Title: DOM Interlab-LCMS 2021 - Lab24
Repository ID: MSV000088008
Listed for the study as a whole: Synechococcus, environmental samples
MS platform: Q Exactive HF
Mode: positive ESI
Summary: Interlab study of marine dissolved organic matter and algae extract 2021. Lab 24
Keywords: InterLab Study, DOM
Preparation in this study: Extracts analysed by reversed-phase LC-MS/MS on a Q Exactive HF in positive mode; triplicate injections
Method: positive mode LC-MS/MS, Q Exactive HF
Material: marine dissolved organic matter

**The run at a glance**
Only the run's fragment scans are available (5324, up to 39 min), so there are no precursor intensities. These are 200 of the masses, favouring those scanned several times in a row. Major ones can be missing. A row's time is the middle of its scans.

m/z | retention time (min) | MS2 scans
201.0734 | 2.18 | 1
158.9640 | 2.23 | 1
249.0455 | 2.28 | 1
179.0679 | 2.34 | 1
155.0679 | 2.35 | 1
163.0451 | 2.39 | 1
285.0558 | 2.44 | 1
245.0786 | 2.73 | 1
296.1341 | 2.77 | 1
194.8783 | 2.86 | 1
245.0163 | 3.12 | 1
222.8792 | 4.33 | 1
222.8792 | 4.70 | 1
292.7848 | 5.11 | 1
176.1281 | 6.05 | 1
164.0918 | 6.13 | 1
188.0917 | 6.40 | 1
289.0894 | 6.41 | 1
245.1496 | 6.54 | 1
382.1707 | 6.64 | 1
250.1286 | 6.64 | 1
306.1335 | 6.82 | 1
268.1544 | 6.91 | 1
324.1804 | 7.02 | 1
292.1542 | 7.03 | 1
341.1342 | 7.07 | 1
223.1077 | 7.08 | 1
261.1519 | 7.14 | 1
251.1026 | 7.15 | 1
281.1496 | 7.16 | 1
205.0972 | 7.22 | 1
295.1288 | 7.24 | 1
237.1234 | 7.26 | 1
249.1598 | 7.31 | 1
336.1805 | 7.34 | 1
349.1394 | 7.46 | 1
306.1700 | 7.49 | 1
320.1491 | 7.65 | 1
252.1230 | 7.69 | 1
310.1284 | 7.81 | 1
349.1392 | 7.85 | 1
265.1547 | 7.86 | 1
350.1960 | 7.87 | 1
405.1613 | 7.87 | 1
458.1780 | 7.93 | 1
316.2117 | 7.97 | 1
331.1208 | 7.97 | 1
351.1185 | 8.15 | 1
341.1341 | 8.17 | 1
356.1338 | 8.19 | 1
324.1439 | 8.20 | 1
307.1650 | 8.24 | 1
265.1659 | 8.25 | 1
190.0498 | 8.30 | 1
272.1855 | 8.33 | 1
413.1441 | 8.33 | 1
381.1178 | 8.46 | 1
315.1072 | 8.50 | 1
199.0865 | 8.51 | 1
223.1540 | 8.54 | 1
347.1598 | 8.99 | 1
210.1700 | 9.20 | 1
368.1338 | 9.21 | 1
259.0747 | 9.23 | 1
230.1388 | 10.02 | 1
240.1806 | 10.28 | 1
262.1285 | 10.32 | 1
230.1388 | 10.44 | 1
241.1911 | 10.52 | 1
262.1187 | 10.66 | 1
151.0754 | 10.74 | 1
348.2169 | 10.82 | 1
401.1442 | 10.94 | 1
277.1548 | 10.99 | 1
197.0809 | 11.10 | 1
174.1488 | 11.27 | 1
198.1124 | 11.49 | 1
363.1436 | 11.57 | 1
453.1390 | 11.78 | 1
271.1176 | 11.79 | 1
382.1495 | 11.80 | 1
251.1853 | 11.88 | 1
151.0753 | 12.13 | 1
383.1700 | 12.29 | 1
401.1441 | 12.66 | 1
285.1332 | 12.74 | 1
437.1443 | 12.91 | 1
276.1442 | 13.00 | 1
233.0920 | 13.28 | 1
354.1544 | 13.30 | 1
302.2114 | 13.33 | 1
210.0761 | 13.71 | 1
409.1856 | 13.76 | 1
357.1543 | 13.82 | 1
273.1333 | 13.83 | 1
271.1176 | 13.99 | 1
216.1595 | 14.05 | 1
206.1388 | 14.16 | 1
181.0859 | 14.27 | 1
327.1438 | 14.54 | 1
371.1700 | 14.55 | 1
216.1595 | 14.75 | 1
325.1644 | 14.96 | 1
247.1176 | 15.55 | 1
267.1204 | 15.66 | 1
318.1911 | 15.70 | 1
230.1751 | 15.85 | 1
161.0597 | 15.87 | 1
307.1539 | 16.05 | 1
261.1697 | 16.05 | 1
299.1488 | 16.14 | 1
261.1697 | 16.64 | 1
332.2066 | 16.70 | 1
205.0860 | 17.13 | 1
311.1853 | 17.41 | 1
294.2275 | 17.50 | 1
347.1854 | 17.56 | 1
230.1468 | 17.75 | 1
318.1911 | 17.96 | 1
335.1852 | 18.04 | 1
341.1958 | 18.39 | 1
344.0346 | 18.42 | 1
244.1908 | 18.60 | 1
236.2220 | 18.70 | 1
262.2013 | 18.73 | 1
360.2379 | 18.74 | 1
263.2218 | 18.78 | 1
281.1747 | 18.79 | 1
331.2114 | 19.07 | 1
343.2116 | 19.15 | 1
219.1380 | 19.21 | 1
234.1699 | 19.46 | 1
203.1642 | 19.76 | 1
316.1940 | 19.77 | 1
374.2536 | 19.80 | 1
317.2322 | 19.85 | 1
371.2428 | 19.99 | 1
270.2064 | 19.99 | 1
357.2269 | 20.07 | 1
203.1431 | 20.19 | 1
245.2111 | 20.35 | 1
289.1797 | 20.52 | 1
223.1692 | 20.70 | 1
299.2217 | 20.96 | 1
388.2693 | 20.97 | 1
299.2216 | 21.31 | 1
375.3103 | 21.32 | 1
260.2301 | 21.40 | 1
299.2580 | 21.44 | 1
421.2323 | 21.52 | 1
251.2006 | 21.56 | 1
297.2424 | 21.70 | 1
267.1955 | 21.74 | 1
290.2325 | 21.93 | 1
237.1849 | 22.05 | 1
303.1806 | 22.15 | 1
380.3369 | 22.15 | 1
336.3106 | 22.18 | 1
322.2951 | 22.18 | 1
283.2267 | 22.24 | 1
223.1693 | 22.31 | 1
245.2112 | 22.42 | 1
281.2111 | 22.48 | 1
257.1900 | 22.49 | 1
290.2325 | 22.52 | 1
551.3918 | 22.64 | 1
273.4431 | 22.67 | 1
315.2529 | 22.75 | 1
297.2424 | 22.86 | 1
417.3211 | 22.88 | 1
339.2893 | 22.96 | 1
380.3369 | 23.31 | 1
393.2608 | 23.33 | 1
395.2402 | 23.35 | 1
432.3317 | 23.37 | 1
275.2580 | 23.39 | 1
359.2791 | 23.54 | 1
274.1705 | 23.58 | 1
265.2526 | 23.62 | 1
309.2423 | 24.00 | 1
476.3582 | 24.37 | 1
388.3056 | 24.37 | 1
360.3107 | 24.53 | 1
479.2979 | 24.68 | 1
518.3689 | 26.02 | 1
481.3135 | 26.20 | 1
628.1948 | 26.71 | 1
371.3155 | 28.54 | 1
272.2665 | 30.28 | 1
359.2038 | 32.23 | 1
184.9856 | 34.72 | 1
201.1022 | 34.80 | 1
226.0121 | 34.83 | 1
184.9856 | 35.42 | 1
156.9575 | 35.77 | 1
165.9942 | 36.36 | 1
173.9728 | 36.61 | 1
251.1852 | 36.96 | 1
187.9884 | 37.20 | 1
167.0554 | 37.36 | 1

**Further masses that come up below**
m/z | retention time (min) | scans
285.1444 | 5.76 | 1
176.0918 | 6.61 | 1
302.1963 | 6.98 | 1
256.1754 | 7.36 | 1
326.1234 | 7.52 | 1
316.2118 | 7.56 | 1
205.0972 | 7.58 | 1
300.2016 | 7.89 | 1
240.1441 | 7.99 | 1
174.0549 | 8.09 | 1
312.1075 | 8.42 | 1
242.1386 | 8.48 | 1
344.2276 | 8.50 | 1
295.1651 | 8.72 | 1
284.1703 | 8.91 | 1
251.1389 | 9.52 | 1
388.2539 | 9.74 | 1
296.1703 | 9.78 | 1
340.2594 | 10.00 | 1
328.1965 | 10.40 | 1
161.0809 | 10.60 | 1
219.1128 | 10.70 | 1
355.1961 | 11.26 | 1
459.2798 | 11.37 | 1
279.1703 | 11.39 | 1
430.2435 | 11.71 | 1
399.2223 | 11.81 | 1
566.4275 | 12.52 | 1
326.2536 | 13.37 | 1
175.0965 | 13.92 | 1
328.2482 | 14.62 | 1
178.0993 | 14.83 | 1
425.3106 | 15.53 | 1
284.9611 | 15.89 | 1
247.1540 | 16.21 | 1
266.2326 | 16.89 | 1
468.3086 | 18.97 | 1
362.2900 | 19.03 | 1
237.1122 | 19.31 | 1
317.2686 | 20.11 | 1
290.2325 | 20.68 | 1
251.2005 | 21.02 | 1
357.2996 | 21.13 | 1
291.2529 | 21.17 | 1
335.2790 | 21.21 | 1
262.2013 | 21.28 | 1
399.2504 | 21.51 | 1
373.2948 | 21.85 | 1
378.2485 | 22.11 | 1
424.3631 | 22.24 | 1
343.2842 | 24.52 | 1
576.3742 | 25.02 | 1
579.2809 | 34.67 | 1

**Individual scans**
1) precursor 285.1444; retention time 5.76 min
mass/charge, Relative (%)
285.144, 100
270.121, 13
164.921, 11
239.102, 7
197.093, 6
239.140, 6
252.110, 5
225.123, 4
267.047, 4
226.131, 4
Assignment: [M+H]+ of C13H20N2O5; best candidate, uncertain: Palythene, CC=CNC1=C(OC)C(=NCC(=O)O)CC(O)(CO)C1. Estimated probability 0.55.
Candidates for C13H20N2O5 [M+H]+, with the chance of each:
  Palythene, CC=CNC1=C(OC)C(=NCC(=O)O)CC(O)(CO)C1 55%
  something else 45%
Peak assignments:
  197.093 = C9H13N2O3+ (C4H8O2 lost)
  225.123 = C11H17N2O3+ (C2H4O2 lost)
  226.131 = C11H18N2O3+•
  239.102 = C11H15N2O4+ (C2H6O lost)
  239.140 = C12H19N2O3+ (CH2O2 lost)
  252.110 = C12H16N2O4+•
  270.121 = C12H18N2O5+•
  285.144 = precursor

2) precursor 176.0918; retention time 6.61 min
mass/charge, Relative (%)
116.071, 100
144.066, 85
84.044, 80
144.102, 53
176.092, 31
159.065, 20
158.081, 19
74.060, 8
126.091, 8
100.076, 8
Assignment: Tentatively dimethyl 2-aminopentanedioate, COC(=O)CCC(N)C(=O)OC or a related isomer (C7H13NO4, [M+H]+). Estimated probability 0.51.
Candidates for C7H13NO4 [M+H]+, with the chance of each:
  dimethyl 2-aminopentanedioate, COC(=O)CCC(N)C(=O)OC 40%
  something else 60%
Peak assignments:
  74.060 = C3H8NO+
  84.044 = C4H6NO+ (C3H8O3 lost)
  100.076 = C5H10NO+ (C2H4O3 lost)
  116.071 = C5H10NO2+ (C2H4O2 lost)
  144.066 = C6H10NO3+ (CH4O lost)
  158.081 = C7H12NO3+ (H2O lost)
  159.065 = C7H11O4+ (NH3 lost)
  176.092 = precursor

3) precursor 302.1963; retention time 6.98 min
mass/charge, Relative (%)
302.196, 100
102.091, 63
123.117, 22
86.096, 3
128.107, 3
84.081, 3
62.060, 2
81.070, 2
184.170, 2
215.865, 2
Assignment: [M+H]+ of C15H27NO5; best candidate, uncertain: CC1(C)CC(OC(=O)CCC(=O)O)CC(C)(C)N1CCO. Estimated probability 0.53.
Candidates for C15H27NO5 [M+H]+, with the chance of each:
  CC1(C)CC(OC(=O)CCC(=O)O)CC(C)(C)N1CCO 53%
  CC1(C)CC(O)CC(C)(C)N1CCOC(=O)CCC(=O)O 7%
  CCON1C(C)(C)CC(OC(=O)CCC(=O)O)CC1(C)C 3%
  something else 37%
Peak assignments:
  84.081 = C5H10N+
  86.096 = C5H12N+
  102.091 = C5H12NO+
  123.117 = C9H15+
  128.107 = C7H14NO+
  302.196 = precursor

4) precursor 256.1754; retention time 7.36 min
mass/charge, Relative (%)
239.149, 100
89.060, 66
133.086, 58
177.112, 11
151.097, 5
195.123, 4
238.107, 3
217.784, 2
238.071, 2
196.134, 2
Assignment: C10H22O6, seen as [M+NH4]+; assigned to pentaethylene glycol, OCCOCCOCCOCCOCCO. Estimated probability 0.91. Likely class: Organooxygen compounds.
Candidates for C10H22O6 [M+NH4]+, with the chance of each:
  pentaethylene glycol, OCCOCCOCCOCCOCCO 91%
  something else 9%
Peak assignments:
  89.060 = C4H9O2+ (*CCOCCO)
  133.086 = C6H13O3+ (*CCOCCOCCO)
  151.097 = C6H15O4+ (*OCCOCCOCCO)
  177.112 = C8H17O4+ (*CCOCCOCCOCCO)
  195.123 = C8H19O5+ (*OCCOCCOCCOCCO)
  239.149 = C10H23O6+ (NH3 lost)

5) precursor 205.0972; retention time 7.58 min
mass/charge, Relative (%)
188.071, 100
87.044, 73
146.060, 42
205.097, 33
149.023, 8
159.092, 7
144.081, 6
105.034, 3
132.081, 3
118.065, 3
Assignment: Formula C11H12N2O2, ion [M+H]+. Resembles Tryptophan (NC(Cc1c[nH]c2ccccc12)C(=O)O) but not peak for peak; possibly an isomer. The spectrum does not separate it from O=C(O)CNCc1c[nH]c2ccccc12.
Peak assignments:
  118.065 = C8H8N+ (C3H5NO2 lost)
  132.081 = C9H10N+ (C2H3NO2 lost)
  144.081 = C10H10N+ (CH3NO2 lost)
  146.060 = C9H8NO+ (C2H5NO lost)
  159.092 = C10H11N2+ (CH2O2 lost)
  188.071 = C11H10NO2+ (NH3 lost)
  205.097 = precursor

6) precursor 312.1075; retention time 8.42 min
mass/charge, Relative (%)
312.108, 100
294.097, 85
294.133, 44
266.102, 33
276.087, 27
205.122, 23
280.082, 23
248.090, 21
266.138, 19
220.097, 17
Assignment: Likely O=C(O)CCC(NC(Cc1ccc(O)cc1)C(=O)O)C(=O)O or a close isomer (C14H17NO7, [M+H]+). Estimated probability 0.82.
Candidates for C14H17NO7 [M+H]+, with the chance of each:
  O=C(O)CCC(NC(Cc1ccc(O)cc1)C(=O)O)C(=O)O 21%
  something else 79%
Peak assignments:
  205.122 = C13H17O2+
  220.097 = C12H14NO3+ (C2H4O4 lost)
  266.102 = C13H16NO5+ (CH2O2 lost)
  276.087 = C14H14NO5+ (2 H2O lost)
  280.082 = C13H14NO6+ (CH4O lost)
  294.097 = C14H16NO6+ (H2O lost)
  312.108 = precursor

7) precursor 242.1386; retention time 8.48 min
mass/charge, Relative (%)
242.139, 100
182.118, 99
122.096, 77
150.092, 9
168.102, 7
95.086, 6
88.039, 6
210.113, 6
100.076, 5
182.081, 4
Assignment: [M+H]+ of C12H19NO4; best candidate, uncertain: C=C(C)C1CNC(C(=O)OC)C1CC(=O)OC. Estimated probability 0.62.
Candidates for C12H19NO4 [M+H]+, with the chance of each:
  C=C(C)C1CNC(C(=O)OC)C1CC(=O)OC 62%
  something else 38%
Peak assignments:
  88.039 = C3H6NO2+
  95.086 = C7H11+
  100.076 = C5H10NO+
  122.096 = C8H12N+
  150.092 = C9H12NO+ (C3H8O3 lost)
  168.102 = C9H14NO2+ (C3H6O2 lost)
  182.081 = C9H12NO3+ (C3H8O lost)
  182.118 = C10H16NO2+ (C2H4O2 lost)
  210.113 = C11H16NO3+ (CH4O lost)
  242.139 = precursor

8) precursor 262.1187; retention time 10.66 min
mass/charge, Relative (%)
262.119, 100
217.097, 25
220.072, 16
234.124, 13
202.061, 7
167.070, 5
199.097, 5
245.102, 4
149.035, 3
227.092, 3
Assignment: Formula C13H15N3O3, ion [M+H]+. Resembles Imazapyr (CC(C)C1(C)N=C(c2ncccc2C(=O)O)NC1=O) but not peak for peak; possibly an isomer.
Peak assignments:
  149.035 = C7H5N2O2+
  202.061 = C10H8N3O2+ (C3H8O lost)
  217.097 = C12H13N2O2+ (CH3NO lost)
  220.072 = C10H10N3O3+ (C3H6 lost)
  234.124 = C12H16N3O2+ (CO lost)
  262.119 = precursor

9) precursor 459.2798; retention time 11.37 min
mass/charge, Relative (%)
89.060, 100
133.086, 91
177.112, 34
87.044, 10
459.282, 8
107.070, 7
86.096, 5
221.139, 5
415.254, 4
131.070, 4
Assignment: Level 3: C20H42O11 | [M+H]+ | decaethylene glycol or isomer | OCCOCCOCCOCCOCCOCCOCCOCCOCCOCCO.
Peak assignments:
  87.044 = C4H7O2+
  89.060 = C4H9O2+
  107.070 = C4H11O3+
  131.070 = C6H11O3+
  133.086 = C6H13O3+
  177.112 = C8H17O4+
  221.139 = C10H21O5+
  415.254 = C18H39O10+ (C2H4O lost)
  459.282 = precursor

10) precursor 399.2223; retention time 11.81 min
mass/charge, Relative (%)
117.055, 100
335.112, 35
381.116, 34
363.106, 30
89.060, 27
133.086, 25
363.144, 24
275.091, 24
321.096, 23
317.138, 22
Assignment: Tentatively COC(=O)COCCOCCOCCOCCOCCOCCOCCO or a related isomer (C17H34O10, [M+H]+). Much of the strong signal is not assigned to this ion.

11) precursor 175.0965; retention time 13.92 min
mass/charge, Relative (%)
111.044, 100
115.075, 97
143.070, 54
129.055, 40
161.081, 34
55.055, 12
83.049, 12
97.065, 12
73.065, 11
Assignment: [M+H]+ of C8H14O4, probably Dimethyl adipate, COC(=O)CCCCC(=O)OC. Estimated probability 0.76.
Candidates for C8H14O4 [M+H]+, with the chance of each:
  Dimethyl adipate, COC(=O)CCCCC(=O)OC 76%
  something else 24%
Peak assignments:
  55.055 = C4H7+
  73.065 = C4H9O+
  83.049 = C5H7O+ (C3H8O3 lost)
  97.065 = C6H9O+ (C2H6O3 lost)
  111.044 = C6H7O2+
  115.075 = C6H11O2+ (*CCCCC(=O)OC)
  129.055 = C6H9O3+ (C2H6O lost)
  143.070 = C7H11O3+ (CH4O lost)
  161.081 = C7H13O4+ (CH2 lost)

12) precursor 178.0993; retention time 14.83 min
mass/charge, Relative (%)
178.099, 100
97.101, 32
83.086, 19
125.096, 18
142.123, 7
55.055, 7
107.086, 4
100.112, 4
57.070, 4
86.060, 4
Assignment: [M+H]+ of C8H16ClNO; best candidate, uncertain: 8-chlorooctanamide, NC(=O)CCCCCCCCl. Estimated probability 0.63.
Candidates for C8H16ClNO [M+H]+, with the chance of each:
  8-chlorooctanamide, NC(=O)CCCCCCCCl 63%
  something else 37%
Peak assignments:
  55.055 = C4H7+
  57.070 = C4H9+
  83.086 = C6H11+ (C2H6ClNO lost)
  86.060 = C4H8NO+ (C4H9Cl lost)
  97.101 = C7H13+ (CH4ClNO lost)
  100.112 = C6H14N+ (C2H3ClO lost)
  142.123 = C8H16NO+ (HCl lost)
  178.099 = precursor

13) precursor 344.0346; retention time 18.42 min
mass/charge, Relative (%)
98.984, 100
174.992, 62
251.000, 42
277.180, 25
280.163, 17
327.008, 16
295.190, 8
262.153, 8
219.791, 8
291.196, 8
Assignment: Tentatively Tris(1-chloro-2-propyl)phosphate, CC(CCl)OP(=O)(OC(C)CCl)OC(C)CCl or a related isomer (C9H18Cl3O4P, [M+NH4]+).

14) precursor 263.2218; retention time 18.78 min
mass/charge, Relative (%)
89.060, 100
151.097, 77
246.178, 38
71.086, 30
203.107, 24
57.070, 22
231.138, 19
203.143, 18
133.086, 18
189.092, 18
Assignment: Tentatively 2-[2-(2-octoxyethoxy)ethoxy]ethanol, CCCCCCCCOCCOCCOCCO or a related isomer (C14H30O4, [M+H]+). Estimated probability 0.51.
Candidates for C14H30O4 [M+H]+, with the chance of each:
  2-[2-(2-octoxyethoxy)ethoxy]ethanol, CCCCCCCCOCCOCCOCCO 37%
  something else 63%
Peak assignments:
  57.070 = C4H9+
  71.086 = C5H11+
  151.097 = C6H15O4+

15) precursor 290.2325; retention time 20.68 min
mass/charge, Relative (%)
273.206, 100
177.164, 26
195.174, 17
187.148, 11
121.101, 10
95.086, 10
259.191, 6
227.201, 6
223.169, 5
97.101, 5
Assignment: Tentatively 14-methoxy-14-oxotetradecanoic acid, COC(=O)CCCCCCCCCCCCC(=O)O or a related isomer (C15H28O4, [M+NH4]+). Estimated probability 0.51. Likely class: Fatty Acyls.
Candidates for C15H28O4 [M+NH4]+, with the chance of each:
  14-methoxy-14-oxotetradecanoic acid, COC(=O)CCCCCCCCCCCCC(=O)O 27%
  Pentadecanedioic acid, O=C(O)CCCCCCCCCCCCCC(=O)O 5%
  something else 68%
Peak assignments:
  95.086 = C7H11+
  97.101 = C7H13+
  121.101 = C9H13+
  177.164 = C13H21+
  187.148 = C14H19+
  195.174 = C13H23O+
  223.169 = C14H23O2+
  227.201 = C14H27O2+ (CH5NO2 lost)
  259.191 = C14H27O4+ (CH5N lost)
  273.206 = C15H29O4+ (NH3 lost)

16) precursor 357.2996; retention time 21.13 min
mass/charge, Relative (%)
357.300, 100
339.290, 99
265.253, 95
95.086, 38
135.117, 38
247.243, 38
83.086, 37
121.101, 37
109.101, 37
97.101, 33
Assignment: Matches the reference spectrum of MG 18:1: C21H40O4, ion [M+H]+. Double-bond position and branching are not determined.
Peak assignments:
  83.086 = C6H11+
  95.086 = C7H11+
  97.101 = C7H13+
  109.101 = C8H13+
  121.101 = C9H13+
  135.117 = C10H15+
  247.243 = C18H31+
  265.253 = C18H33O+ (C3H8O3 lost)
  339.290 = C21H39O3+ (H2O lost)
  357.300 = precursor

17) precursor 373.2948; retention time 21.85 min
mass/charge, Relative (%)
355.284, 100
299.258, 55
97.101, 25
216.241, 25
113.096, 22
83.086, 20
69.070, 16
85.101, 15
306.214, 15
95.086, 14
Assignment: Tentatively the lipid MG 18:1;O (C21H40O5, [M+H]+). Estimated probability 0.67.
Peak assignments:
  69.070 = C5H9+
  83.086 = C6H11+
  85.101 = C6H13+
  95.086 = C7H11+
  97.101 = C7H13+
  113.096 = C7H13O+
  299.258 = C18H35O3+ (C3H6O2 lost)
  355.284 = C21H39O4+ (H2O lost)

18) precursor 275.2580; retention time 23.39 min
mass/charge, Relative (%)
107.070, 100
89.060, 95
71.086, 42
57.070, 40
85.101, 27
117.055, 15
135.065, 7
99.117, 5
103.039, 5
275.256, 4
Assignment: Likely 2-(2-dodecoxyethoxy)ethanol, CCCCCCCCCCCCOCCOCCO or a close isomer (C16H34O3, [M+H]+). Estimated probability 0.75.
Peak assignments:
  57.070 = C4H9+
  71.086 = C5H11+
  85.101 = C6H13+
  99.117 = C7H15+
  107.070 = C4H11O3+
  275.256 = precursor

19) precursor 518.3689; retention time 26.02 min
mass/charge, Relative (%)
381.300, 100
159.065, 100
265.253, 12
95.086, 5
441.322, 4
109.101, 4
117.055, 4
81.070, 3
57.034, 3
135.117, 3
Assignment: Tentatively 2,3-diacetyloxypropyl 9-acetyloxyoctadecanoate, CCCCCCCCCC(CCCCCCCC(=O)OCC(COC(C)=O)OC(C)=O)OC(C)=O or a related isomer (C27H48O8, [M+NH4]+). Estimated probability 0.52.
Peak assignments:
  95.086 = C7H11+
  159.065 = C7H11O4+
  265.253 = C18H33O+
  381.300 = C23H41O4+
  441.322 = C25H45O6+ (C2H7NO2 lost)

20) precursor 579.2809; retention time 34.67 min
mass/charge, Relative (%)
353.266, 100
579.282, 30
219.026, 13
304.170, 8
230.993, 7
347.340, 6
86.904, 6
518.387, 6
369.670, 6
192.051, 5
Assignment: Tentatively the lipid SQMG 16:0 (C25H48O11S, [M+Na]+). This ion alone may not settle the call. Estimated probability 0.54.
Peak assignments:
  353.266 = C19H38NaO4+
  579.282 = precursor

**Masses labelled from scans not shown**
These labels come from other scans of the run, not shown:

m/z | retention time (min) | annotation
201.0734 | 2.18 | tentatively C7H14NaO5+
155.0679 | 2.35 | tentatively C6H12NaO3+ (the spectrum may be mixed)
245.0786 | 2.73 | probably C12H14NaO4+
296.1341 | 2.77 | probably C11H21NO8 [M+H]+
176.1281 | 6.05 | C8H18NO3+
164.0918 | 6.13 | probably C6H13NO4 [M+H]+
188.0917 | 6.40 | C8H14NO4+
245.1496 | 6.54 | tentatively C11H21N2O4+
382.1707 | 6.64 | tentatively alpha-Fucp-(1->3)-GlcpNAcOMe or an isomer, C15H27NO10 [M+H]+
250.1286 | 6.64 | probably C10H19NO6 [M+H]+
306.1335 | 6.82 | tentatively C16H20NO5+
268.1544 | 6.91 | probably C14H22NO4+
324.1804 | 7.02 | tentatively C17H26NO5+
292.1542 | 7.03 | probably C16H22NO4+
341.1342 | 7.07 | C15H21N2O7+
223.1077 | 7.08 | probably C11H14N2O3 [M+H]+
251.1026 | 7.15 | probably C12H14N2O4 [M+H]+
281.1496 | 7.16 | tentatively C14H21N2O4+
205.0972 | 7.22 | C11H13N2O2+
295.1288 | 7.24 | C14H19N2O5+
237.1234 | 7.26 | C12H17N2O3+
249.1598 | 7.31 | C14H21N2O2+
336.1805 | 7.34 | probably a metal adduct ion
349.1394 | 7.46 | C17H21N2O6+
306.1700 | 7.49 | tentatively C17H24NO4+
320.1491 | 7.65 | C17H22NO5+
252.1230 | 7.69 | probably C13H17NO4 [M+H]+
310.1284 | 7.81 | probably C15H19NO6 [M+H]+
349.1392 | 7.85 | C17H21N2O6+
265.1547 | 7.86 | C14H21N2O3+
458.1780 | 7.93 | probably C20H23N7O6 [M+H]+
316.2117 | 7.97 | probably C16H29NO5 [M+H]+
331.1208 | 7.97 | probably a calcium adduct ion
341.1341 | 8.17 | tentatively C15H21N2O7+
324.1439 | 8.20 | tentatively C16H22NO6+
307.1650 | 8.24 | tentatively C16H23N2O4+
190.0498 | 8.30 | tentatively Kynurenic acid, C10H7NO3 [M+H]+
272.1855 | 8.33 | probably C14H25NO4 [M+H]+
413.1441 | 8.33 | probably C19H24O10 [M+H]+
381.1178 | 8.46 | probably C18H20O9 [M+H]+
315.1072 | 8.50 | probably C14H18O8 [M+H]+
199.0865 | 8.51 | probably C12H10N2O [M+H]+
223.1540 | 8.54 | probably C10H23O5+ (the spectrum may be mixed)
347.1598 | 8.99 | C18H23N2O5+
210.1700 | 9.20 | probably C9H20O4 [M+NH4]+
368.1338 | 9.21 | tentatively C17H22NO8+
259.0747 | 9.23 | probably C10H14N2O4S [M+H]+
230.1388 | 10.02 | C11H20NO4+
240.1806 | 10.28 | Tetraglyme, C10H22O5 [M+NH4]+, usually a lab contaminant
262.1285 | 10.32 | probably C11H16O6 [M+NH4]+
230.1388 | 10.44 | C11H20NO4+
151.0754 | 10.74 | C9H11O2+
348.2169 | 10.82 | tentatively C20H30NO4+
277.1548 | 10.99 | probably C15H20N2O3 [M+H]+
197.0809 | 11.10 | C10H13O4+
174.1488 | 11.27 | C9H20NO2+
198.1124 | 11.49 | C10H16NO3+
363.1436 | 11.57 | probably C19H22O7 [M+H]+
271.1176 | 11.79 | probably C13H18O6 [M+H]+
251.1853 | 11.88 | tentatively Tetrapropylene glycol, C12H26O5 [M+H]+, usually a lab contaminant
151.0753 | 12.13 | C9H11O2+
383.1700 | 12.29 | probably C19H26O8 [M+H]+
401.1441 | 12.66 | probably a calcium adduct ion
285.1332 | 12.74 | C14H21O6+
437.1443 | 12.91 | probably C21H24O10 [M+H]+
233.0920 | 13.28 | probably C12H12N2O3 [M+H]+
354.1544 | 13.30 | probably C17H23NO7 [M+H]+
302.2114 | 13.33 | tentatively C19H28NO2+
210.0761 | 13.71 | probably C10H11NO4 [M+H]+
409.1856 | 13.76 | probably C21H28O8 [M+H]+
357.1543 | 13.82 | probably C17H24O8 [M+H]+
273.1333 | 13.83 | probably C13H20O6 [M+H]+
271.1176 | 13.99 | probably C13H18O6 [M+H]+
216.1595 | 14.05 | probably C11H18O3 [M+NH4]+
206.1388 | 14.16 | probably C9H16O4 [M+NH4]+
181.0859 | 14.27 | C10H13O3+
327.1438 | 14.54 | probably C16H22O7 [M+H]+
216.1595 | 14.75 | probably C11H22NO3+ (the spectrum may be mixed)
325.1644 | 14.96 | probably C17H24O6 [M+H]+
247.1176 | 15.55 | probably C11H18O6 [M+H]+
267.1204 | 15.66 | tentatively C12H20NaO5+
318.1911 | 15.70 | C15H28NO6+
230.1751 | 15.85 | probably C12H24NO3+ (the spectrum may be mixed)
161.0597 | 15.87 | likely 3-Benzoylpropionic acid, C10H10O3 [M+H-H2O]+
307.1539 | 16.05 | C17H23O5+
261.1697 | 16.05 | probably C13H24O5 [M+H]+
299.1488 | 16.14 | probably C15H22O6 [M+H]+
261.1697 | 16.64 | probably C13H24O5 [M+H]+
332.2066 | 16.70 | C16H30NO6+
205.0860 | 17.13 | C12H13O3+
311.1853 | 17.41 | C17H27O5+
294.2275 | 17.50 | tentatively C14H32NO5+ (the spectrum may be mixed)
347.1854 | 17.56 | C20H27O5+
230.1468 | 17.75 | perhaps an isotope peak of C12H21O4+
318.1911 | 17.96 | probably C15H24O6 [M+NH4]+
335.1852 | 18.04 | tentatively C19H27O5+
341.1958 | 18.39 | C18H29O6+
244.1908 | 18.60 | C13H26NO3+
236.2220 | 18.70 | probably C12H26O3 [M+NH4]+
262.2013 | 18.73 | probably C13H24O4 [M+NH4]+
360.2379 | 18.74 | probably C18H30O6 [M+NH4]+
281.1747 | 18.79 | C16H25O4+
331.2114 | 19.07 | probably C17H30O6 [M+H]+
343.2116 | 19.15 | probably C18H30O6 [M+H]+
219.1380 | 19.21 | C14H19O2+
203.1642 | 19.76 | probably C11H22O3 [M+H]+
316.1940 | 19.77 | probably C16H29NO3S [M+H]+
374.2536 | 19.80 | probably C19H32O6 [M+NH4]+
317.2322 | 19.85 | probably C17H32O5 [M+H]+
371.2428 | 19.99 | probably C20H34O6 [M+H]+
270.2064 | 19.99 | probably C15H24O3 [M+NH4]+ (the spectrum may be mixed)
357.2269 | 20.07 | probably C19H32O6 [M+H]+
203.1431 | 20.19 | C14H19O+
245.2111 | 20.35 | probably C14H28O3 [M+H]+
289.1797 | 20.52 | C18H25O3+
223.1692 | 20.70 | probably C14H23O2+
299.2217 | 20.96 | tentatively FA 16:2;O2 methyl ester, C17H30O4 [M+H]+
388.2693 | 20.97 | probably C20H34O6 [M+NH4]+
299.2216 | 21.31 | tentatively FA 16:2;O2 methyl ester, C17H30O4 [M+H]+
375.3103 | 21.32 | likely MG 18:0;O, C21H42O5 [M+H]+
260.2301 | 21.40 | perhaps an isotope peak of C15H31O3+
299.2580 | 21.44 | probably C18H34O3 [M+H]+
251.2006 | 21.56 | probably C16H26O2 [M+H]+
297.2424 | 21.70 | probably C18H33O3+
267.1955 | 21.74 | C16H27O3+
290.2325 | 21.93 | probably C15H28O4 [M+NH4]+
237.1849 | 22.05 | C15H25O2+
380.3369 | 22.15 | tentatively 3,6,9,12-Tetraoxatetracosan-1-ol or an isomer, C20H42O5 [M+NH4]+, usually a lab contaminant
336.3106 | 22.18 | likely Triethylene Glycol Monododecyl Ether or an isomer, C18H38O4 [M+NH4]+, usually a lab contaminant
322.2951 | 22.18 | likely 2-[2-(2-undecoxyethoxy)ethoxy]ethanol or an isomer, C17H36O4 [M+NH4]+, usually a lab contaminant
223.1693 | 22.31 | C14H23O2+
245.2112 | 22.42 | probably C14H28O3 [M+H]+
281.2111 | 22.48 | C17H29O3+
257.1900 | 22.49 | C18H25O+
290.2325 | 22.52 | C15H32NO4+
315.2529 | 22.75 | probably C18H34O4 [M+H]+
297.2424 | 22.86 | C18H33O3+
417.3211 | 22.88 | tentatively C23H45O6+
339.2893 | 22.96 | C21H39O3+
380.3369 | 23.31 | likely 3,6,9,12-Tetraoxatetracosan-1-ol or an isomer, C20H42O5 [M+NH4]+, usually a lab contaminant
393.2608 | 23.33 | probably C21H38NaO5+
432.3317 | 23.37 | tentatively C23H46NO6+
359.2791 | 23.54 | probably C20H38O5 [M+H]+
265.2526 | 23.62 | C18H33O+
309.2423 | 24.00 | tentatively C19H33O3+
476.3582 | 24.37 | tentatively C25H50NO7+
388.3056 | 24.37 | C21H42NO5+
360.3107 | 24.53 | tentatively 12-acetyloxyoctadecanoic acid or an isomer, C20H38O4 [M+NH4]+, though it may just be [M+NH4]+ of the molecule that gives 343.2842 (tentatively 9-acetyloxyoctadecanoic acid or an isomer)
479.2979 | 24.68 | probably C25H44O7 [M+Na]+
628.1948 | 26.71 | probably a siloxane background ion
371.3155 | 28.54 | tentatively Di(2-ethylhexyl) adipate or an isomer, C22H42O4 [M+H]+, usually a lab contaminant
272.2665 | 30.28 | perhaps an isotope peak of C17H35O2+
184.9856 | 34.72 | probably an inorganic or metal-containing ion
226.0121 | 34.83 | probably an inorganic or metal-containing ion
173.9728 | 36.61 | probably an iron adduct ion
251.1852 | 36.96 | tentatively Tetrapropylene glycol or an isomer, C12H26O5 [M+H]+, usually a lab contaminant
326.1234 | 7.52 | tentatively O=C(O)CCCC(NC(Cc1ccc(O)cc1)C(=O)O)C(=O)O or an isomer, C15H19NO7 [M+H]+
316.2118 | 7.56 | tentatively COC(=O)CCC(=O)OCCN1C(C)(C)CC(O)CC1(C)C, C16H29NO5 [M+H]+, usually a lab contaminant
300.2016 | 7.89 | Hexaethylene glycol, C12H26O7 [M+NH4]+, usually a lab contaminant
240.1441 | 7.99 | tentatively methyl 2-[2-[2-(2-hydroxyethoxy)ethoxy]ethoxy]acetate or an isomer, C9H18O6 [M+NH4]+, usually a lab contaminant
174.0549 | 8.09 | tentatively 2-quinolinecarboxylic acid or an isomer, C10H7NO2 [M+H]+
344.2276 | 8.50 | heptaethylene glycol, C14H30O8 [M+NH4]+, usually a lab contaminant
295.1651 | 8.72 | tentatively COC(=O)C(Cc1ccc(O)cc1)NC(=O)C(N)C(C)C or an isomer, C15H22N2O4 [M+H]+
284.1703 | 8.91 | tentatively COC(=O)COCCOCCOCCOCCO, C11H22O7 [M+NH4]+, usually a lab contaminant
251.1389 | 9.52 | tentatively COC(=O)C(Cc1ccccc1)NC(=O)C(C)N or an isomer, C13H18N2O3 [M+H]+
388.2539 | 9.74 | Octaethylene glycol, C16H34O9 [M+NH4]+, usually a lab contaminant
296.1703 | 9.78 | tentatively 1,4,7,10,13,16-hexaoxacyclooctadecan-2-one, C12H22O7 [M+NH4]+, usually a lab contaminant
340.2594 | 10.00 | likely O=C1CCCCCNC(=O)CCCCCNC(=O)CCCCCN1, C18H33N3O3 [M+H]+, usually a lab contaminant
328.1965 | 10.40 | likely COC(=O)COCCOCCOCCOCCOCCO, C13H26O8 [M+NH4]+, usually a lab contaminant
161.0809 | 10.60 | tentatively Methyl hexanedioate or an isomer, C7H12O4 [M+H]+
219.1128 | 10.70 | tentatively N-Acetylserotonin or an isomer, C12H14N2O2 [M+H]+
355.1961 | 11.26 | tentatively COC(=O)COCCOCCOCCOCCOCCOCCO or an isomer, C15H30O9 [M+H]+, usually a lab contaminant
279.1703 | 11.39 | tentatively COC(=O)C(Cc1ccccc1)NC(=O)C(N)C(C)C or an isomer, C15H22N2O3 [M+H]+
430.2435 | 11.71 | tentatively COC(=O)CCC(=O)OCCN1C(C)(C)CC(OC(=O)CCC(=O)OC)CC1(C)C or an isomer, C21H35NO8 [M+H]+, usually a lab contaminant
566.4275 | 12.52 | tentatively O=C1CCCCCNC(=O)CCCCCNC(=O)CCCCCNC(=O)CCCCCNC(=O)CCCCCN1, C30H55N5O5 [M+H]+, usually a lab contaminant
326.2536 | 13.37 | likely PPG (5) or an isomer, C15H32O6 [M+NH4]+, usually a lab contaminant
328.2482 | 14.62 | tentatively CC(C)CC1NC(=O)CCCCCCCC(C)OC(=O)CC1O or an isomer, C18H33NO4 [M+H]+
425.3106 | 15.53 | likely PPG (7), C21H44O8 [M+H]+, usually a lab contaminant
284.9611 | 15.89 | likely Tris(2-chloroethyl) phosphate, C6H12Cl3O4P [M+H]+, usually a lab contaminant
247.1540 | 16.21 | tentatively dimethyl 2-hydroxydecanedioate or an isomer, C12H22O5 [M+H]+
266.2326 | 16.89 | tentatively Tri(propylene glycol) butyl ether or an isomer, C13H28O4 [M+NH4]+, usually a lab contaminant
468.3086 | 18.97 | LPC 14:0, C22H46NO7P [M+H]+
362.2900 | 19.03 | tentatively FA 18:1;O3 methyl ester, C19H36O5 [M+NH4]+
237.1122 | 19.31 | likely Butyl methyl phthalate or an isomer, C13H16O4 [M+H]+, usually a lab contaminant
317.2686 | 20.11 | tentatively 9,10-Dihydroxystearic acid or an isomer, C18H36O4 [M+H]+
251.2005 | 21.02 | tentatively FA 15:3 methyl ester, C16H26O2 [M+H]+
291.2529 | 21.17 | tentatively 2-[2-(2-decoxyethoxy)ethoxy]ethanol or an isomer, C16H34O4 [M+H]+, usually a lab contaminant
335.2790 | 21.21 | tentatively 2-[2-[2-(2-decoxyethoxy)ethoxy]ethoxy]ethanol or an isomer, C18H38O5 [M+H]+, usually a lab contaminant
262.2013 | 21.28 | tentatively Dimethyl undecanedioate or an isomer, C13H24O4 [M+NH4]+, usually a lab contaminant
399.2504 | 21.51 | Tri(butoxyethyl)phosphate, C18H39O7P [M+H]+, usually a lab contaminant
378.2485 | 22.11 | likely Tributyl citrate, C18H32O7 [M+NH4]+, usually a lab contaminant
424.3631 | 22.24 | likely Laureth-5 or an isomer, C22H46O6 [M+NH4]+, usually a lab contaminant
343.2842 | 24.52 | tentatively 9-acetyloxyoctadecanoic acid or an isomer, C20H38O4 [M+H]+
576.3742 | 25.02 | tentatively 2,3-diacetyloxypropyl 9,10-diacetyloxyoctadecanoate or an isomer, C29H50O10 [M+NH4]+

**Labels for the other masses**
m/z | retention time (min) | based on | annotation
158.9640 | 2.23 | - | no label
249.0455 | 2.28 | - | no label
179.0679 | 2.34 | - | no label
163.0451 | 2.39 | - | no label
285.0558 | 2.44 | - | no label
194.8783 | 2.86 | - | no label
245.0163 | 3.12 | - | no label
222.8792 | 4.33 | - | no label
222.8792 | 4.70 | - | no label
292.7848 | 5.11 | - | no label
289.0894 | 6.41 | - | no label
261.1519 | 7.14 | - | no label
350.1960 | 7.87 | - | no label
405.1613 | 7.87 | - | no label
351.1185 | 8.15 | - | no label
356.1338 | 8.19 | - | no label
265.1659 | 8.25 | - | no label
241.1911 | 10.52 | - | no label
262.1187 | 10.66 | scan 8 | tentatively Imazapyr or an isomer, C13H15N3O3 [M+H]+
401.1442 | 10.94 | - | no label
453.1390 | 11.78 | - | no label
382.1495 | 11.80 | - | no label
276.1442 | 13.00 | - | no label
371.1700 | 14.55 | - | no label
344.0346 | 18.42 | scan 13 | tentatively Tris(1-chloro-2-propyl)phosphate or an isomer, C9H18Cl3O4P [M+NH4]+, usually a lab contaminant
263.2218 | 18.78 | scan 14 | tentatively 2-[2-(2-octoxyethoxy)ethoxy]ethanol or an isomer, C14H30O4 [M+H]+, usually a lab contaminant
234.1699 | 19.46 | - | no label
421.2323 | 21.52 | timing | probably [M+Na]+ of the molecule that gives 399.2504 (Tri(butoxyethyl)phosphate), usually a lab contaminant
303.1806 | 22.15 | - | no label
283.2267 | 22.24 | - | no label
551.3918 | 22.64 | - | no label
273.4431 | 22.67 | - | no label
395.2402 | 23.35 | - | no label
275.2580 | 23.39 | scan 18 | likely 2-(2-dodecoxyethoxy)ethanol or an isomer, C16H34O3 [M+H]+, usually a lab contaminant
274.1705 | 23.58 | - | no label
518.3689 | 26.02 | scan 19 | tentatively 2,3-diacetyloxypropyl 9-acetyloxyoctadecanoate or an isomer, C27H48O8 [M+NH4]+
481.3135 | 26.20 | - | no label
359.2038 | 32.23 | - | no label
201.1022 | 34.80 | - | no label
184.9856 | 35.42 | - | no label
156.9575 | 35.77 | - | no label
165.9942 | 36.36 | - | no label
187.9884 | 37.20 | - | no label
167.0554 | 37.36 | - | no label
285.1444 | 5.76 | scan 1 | tentatively Palythene, C13H20N2O5 [M+H]+
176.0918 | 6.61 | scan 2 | tentatively dimethyl 2-aminopentanedioate or an isomer, C7H13NO4 [M+H]+
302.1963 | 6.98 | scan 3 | tentatively CC1(C)CC(OC(=O)CCC(=O)O)CC(C)(C)N1CCO, C15H27NO5 [M+H]+, usually a lab contaminant
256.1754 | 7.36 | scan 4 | pentaethylene glycol, C10H22O6 [M+NH4]+, usually a lab contaminant
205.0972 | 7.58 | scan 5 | tentatively Tryptophan or an isomer, C11H12N2O2 [M+H]+
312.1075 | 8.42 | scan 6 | likely O=C(O)CCC(NC(Cc1ccc(O)cc1)C(=O)O)C(=O)O or an isomer, C14H17NO7 [M+H]+
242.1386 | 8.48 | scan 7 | tentatively C=C(C)C1CNC(C(=O)OC)C1CC(=O)OC, C12H19NO4 [M+H]+
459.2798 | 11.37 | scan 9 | tentatively decaethylene glycol or an isomer, C20H42O11 [M+H]+, usually a lab contaminant
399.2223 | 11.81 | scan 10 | tentatively COC(=O)COCCOCCOCCOCCOCCOCCOCCO or an isomer, C17H34O10 [M+H]+ (the spectrum may be mixed), usually a lab contaminant
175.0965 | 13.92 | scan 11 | likely Dimethyl adipate, C8H14O4 [M+H]+, usually a lab contaminant
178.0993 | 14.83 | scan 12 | tentatively 8-chlorooctanamide, C8H16ClNO [M+H]+
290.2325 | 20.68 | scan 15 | tentatively 14-methoxy-14-oxotetradecanoic acid or an isomer, C15H28O4 [M+NH4]+
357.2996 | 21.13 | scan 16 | putatively MG 18:1, C21H40O4 [M+H]+
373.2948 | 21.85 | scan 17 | tentatively MG 18:1;O, C21H40O5 [M+H]+
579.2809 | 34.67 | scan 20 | tentatively SQMG 16:0, C25H48O11S [M+Na]+

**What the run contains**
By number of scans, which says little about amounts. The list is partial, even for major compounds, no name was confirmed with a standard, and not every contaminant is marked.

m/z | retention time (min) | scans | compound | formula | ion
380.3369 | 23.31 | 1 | likely 3,6,9,12-Tetraoxatetracosan-1-ol or an isomer, usually a lab contaminant | C20H42O5 | [M+NH4]+
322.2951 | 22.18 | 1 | likely 2-[2-(2-undecoxyethoxy)ethoxy]ethanol or an isomer, usually a lab contaminant | C17H36O4 | [M+NH4]+
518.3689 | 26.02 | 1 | tentatively 2,3-diacetyloxypropyl 9-acetyloxyoctadecanoate or an isomer | C27H48O8 | [M+NH4]+
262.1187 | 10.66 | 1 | tentatively Imazapyr or an isomer | C13H15N3O3 | [M+H]+
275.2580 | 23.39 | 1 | likely 2-(2-dodecoxyethoxy)ethanol or an isomer, usually a lab contaminant | C16H34O3 | [M+H]+
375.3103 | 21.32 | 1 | likely MG 18:0;O | C21H42O5 | [M+H]+
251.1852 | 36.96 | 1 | tentatively Tetrapropylene glycol or an isomer, usually a lab contaminant | C12H26O5 | [M+H]+
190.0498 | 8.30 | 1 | tentatively Kynurenic acid | C10H7NO3 | [M+H]+
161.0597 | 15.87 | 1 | likely 3-Benzoylpropionic acid | C10H10O3 | [M+H-H2O]+
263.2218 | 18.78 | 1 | tentatively 2-[2-(2-octoxyethoxy)ethoxy]ethanol or an isomer, usually a lab contaminant | C14H30O4 | [M+H]+
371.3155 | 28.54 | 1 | tentatively Di(2-ethylhexyl) adipate or an isomer, usually a lab contaminant | C22H42O4 | [M+H]+
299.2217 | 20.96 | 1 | tentatively FA 16:2;O2 methyl ester | C17H30O4 | [M+H]+
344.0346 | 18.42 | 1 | tentatively Tris(1-chloro-2-propyl)phosphate or an isomer, usually a lab contaminant | C9H18Cl3O4P | [M+NH4]+
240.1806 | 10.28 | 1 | Tetraglyme, usually a lab contaminant | C10H22O5 | [M+NH4]+
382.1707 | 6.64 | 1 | tentatively alpha-Fucp-(1->3)-GlcpNAcOMe or an isomer | C15H27NO10 | [M+H]+
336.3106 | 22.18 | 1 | likely Triethylene Glycol Monododecyl Ether or an isomer, usually a lab contaminant | C18H38O4 | [M+NH4]+
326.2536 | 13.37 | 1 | likely PPG (5) or an isomer, usually a lab contaminant | C15H32O6 | [M+NH4]+
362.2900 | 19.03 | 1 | tentatively FA 18:1;O3 methyl ester | C19H36O5 | [M+NH4]+
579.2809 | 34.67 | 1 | tentatively SQMG 16:0 | C25H48O11S | [M+Na]+
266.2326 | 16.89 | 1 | tentatively Tri(propylene glycol) butyl ether or an isomer, usually a lab contaminant | C13H28O4 | [M+NH4]+
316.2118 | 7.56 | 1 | tentatively COC(=O)CCC(=O)OCCN1C(C)(C)CC(O)CC1(C)C, usually a lab contaminant | C16H29NO5 | [M+H]+
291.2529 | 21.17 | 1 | tentatively 2-[2-(2-decoxyethoxy)ethoxy]ethanol or an isomer, usually a lab contaminant | C16H34O4 | [M+H]+
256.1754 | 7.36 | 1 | pentaethylene glycol, usually a lab contaminant | C10H22O6 | [M+NH4]+
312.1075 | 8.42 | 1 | likely O=C(O)CCC(NC(Cc1ccc(O)cc1)C(=O)O)C(=O)O or an isomer | C14H17NO7 | [M+H]+
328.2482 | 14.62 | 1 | tentatively CC(C)CC1NC(=O)CCCCCCCC(C)OC(=O)CC1O or an isomer | C18H33NO4 | [M+H]+
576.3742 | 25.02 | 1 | tentatively 2,3-diacetyloxypropyl 9,10-diacetyloxyoctadecanoate or an isomer | C29H50O10 | [M+NH4]+
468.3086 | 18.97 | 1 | LPC 14:0 | C22H46NO7P | [M+H]+
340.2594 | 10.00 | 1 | likely O=C1CCCCCNC(=O)CCCCCNC(=O)CCCCCN1, usually a lab contaminant | C18H33N3O3 | [M+H]+
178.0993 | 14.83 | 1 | tentatively 8-chlorooctanamide | C8H16ClNO | [M+H]+
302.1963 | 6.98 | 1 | tentatively CC1(C)CC(OC(=O)CCC(=O)O)CC(C)(C)N1CCO, usually a lab contaminant | C15H27NO5 | [M+H]+
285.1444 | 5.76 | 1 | tentatively Palythene | C13H20N2O5 | [M+H]+
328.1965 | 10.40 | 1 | likely COC(=O)COCCOCCOCCOCCOCCO, usually a lab contaminant | C13H26O8 | [M+NH4]+
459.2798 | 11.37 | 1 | tentatively decaethylene glycol or an isomer, usually a lab contaminant | C20H42O11 | [M+H]+
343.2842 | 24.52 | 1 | tentatively 9-acetyloxyoctadecanoic acid or an isomer | C20H38O4 | [M+H]+
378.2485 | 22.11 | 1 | likely Tributyl citrate, usually a lab contaminant | C18H32O7 | [M+NH4]+
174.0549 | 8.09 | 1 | tentatively 2-quinolinecarboxylic acid or an isomer | C10H7NO2 | [M+H]+
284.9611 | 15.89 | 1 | likely Tris(2-chloroethyl) phosphate, usually a lab contaminant | C6H12Cl3O4P | [M+H]+
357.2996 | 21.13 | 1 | putatively MG 18:1 | C21H40O4 | [M+H]+
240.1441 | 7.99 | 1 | tentatively methyl 2-[2-[2-(2-hydroxyethoxy)ethoxy]ethoxy]acetate or an isomer, usually a lab contaminant | C9H18O6 | [M+NH4]+
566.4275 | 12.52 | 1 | tentatively O=C1CCCCCNC(=O)CCCCCNC(=O)CCCCCNC(=O)CCCCCNC(=O)CCCCCN1, usually a lab contaminant | C30H55N5O5 | [M+H]+
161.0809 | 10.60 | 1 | tentatively Methyl hexanedioate or an isomer | C7H12O4 | [M+H]+
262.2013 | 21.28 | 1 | tentatively Dimethyl undecanedioate or an isomer, usually a lab contaminant | C13H24O4 | [M+NH4]+
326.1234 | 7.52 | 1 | tentatively O=C(O)CCCC(NC(Cc1ccc(O)cc1)C(=O)O)C(=O)O or an isomer | C15H19NO7 | [M+H]+
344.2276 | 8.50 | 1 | heptaethylene glycol, usually a lab contaminant | C14H30O8 | [M+NH4]+
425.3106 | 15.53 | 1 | likely PPG (7), usually a lab contaminant | C21H44O8 | [M+H]+
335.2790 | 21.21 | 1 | tentatively 2-[2-[2-(2-decoxyethoxy)ethoxy]ethoxy]ethanol or an isomer, usually a lab contaminant | C18H38O5 | [M+H]+
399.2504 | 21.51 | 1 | Tri(butoxyethyl)phosphate, usually a lab contaminant | C18H39O7P | [M+H]+
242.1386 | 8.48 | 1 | tentatively C=C(C)C1CNC(C(=O)OC)C1CC(=O)OC | C12H19NO4 | [M+H]+
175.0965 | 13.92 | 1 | likely Dimethyl adipate, usually a lab contaminant | C8H14O4 | [M+H]+
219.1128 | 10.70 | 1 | tentatively N-Acetylserotonin or an isomer | C12H14N2O2 | [M+H]+
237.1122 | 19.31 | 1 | likely Butyl methyl phthalate or an isomer, usually a lab contaminant | C13H16O4 | [M+H]+
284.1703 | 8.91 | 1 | tentatively COC(=O)COCCOCCOCCOCCO, usually a lab contaminant | C11H22O7 | [M+NH4]+
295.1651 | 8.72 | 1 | tentatively COC(=O)C(Cc1ccc(O)cc1)NC(=O)C(N)C(C)C or an isomer | C15H22N2O4 | [M+H]+
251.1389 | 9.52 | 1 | tentatively COC(=O)C(Cc1ccccc1)NC(=O)C(C)N or an isomer | C13H18N2O3 | [M+H]+
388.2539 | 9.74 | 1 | Octaethylene glycol, usually a lab contaminant | C16H34O9 | [M+NH4]+
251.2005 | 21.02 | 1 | tentatively FA 15:3 methyl ester | C16H26O2 | [M+H]+
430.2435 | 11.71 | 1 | tentatively COC(=O)CCC(=O)OCCN1C(C)(C)CC(OC(=O)CCC(=O)OC)CC1(C)C or an isomer, usually a lab contaminant | C21H35NO8 | [M+H]+
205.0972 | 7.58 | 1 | tentatively Tryptophan or an isomer | C11H12N2O2 | [M+H]+
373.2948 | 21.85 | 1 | tentatively MG 18:1;O | C21H40O5 | [M+H]+
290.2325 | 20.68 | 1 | tentatively 14-methoxy-14-oxotetradecanoic acid or an isomer | C15H28O4 | [M+NH4]+
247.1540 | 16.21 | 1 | tentatively dimethyl 2-hydroxydecanedioate or an isomer | C12H22O5 | [M+H]+
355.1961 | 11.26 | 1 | tentatively COC(=O)COCCOCCOCCOCCOCCOCCO or an isomer, usually a lab contaminant | C15H30O9 | [M+H]+
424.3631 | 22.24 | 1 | likely Laureth-5 or an isomer, usually a lab contaminant | C22H46O6 | [M+NH4]+
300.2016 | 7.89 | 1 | Hexaethylene glycol, usually a lab contaminant | C12H26O7 | [M+NH4]+
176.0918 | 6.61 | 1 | tentatively dimethyl 2-aminopentanedioate or an isomer | C7H13NO4 | [M+H]+
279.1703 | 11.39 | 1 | tentatively COC(=O)C(Cc1ccccc1)NC(=O)C(N)C(C)C or an isomer | C15H22N2O3 | [M+H]+
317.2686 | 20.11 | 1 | tentatively 9,10-Dihydroxystearic acid or an isomer | C18H36O4 | [M+H]+
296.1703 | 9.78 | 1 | tentatively 1,4,7,10,13,16-hexaoxacyclooctadecan-2-one, usually a lab contaminant | C12H22O7 | [M+NH4]+
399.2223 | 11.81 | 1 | tentatively COC(=O)COCCOCCOCCOCCOCCOCCOCCO or an isomer (the spectrum may be mixed), usually a lab contaminant | C17H34O10 | [M+H]+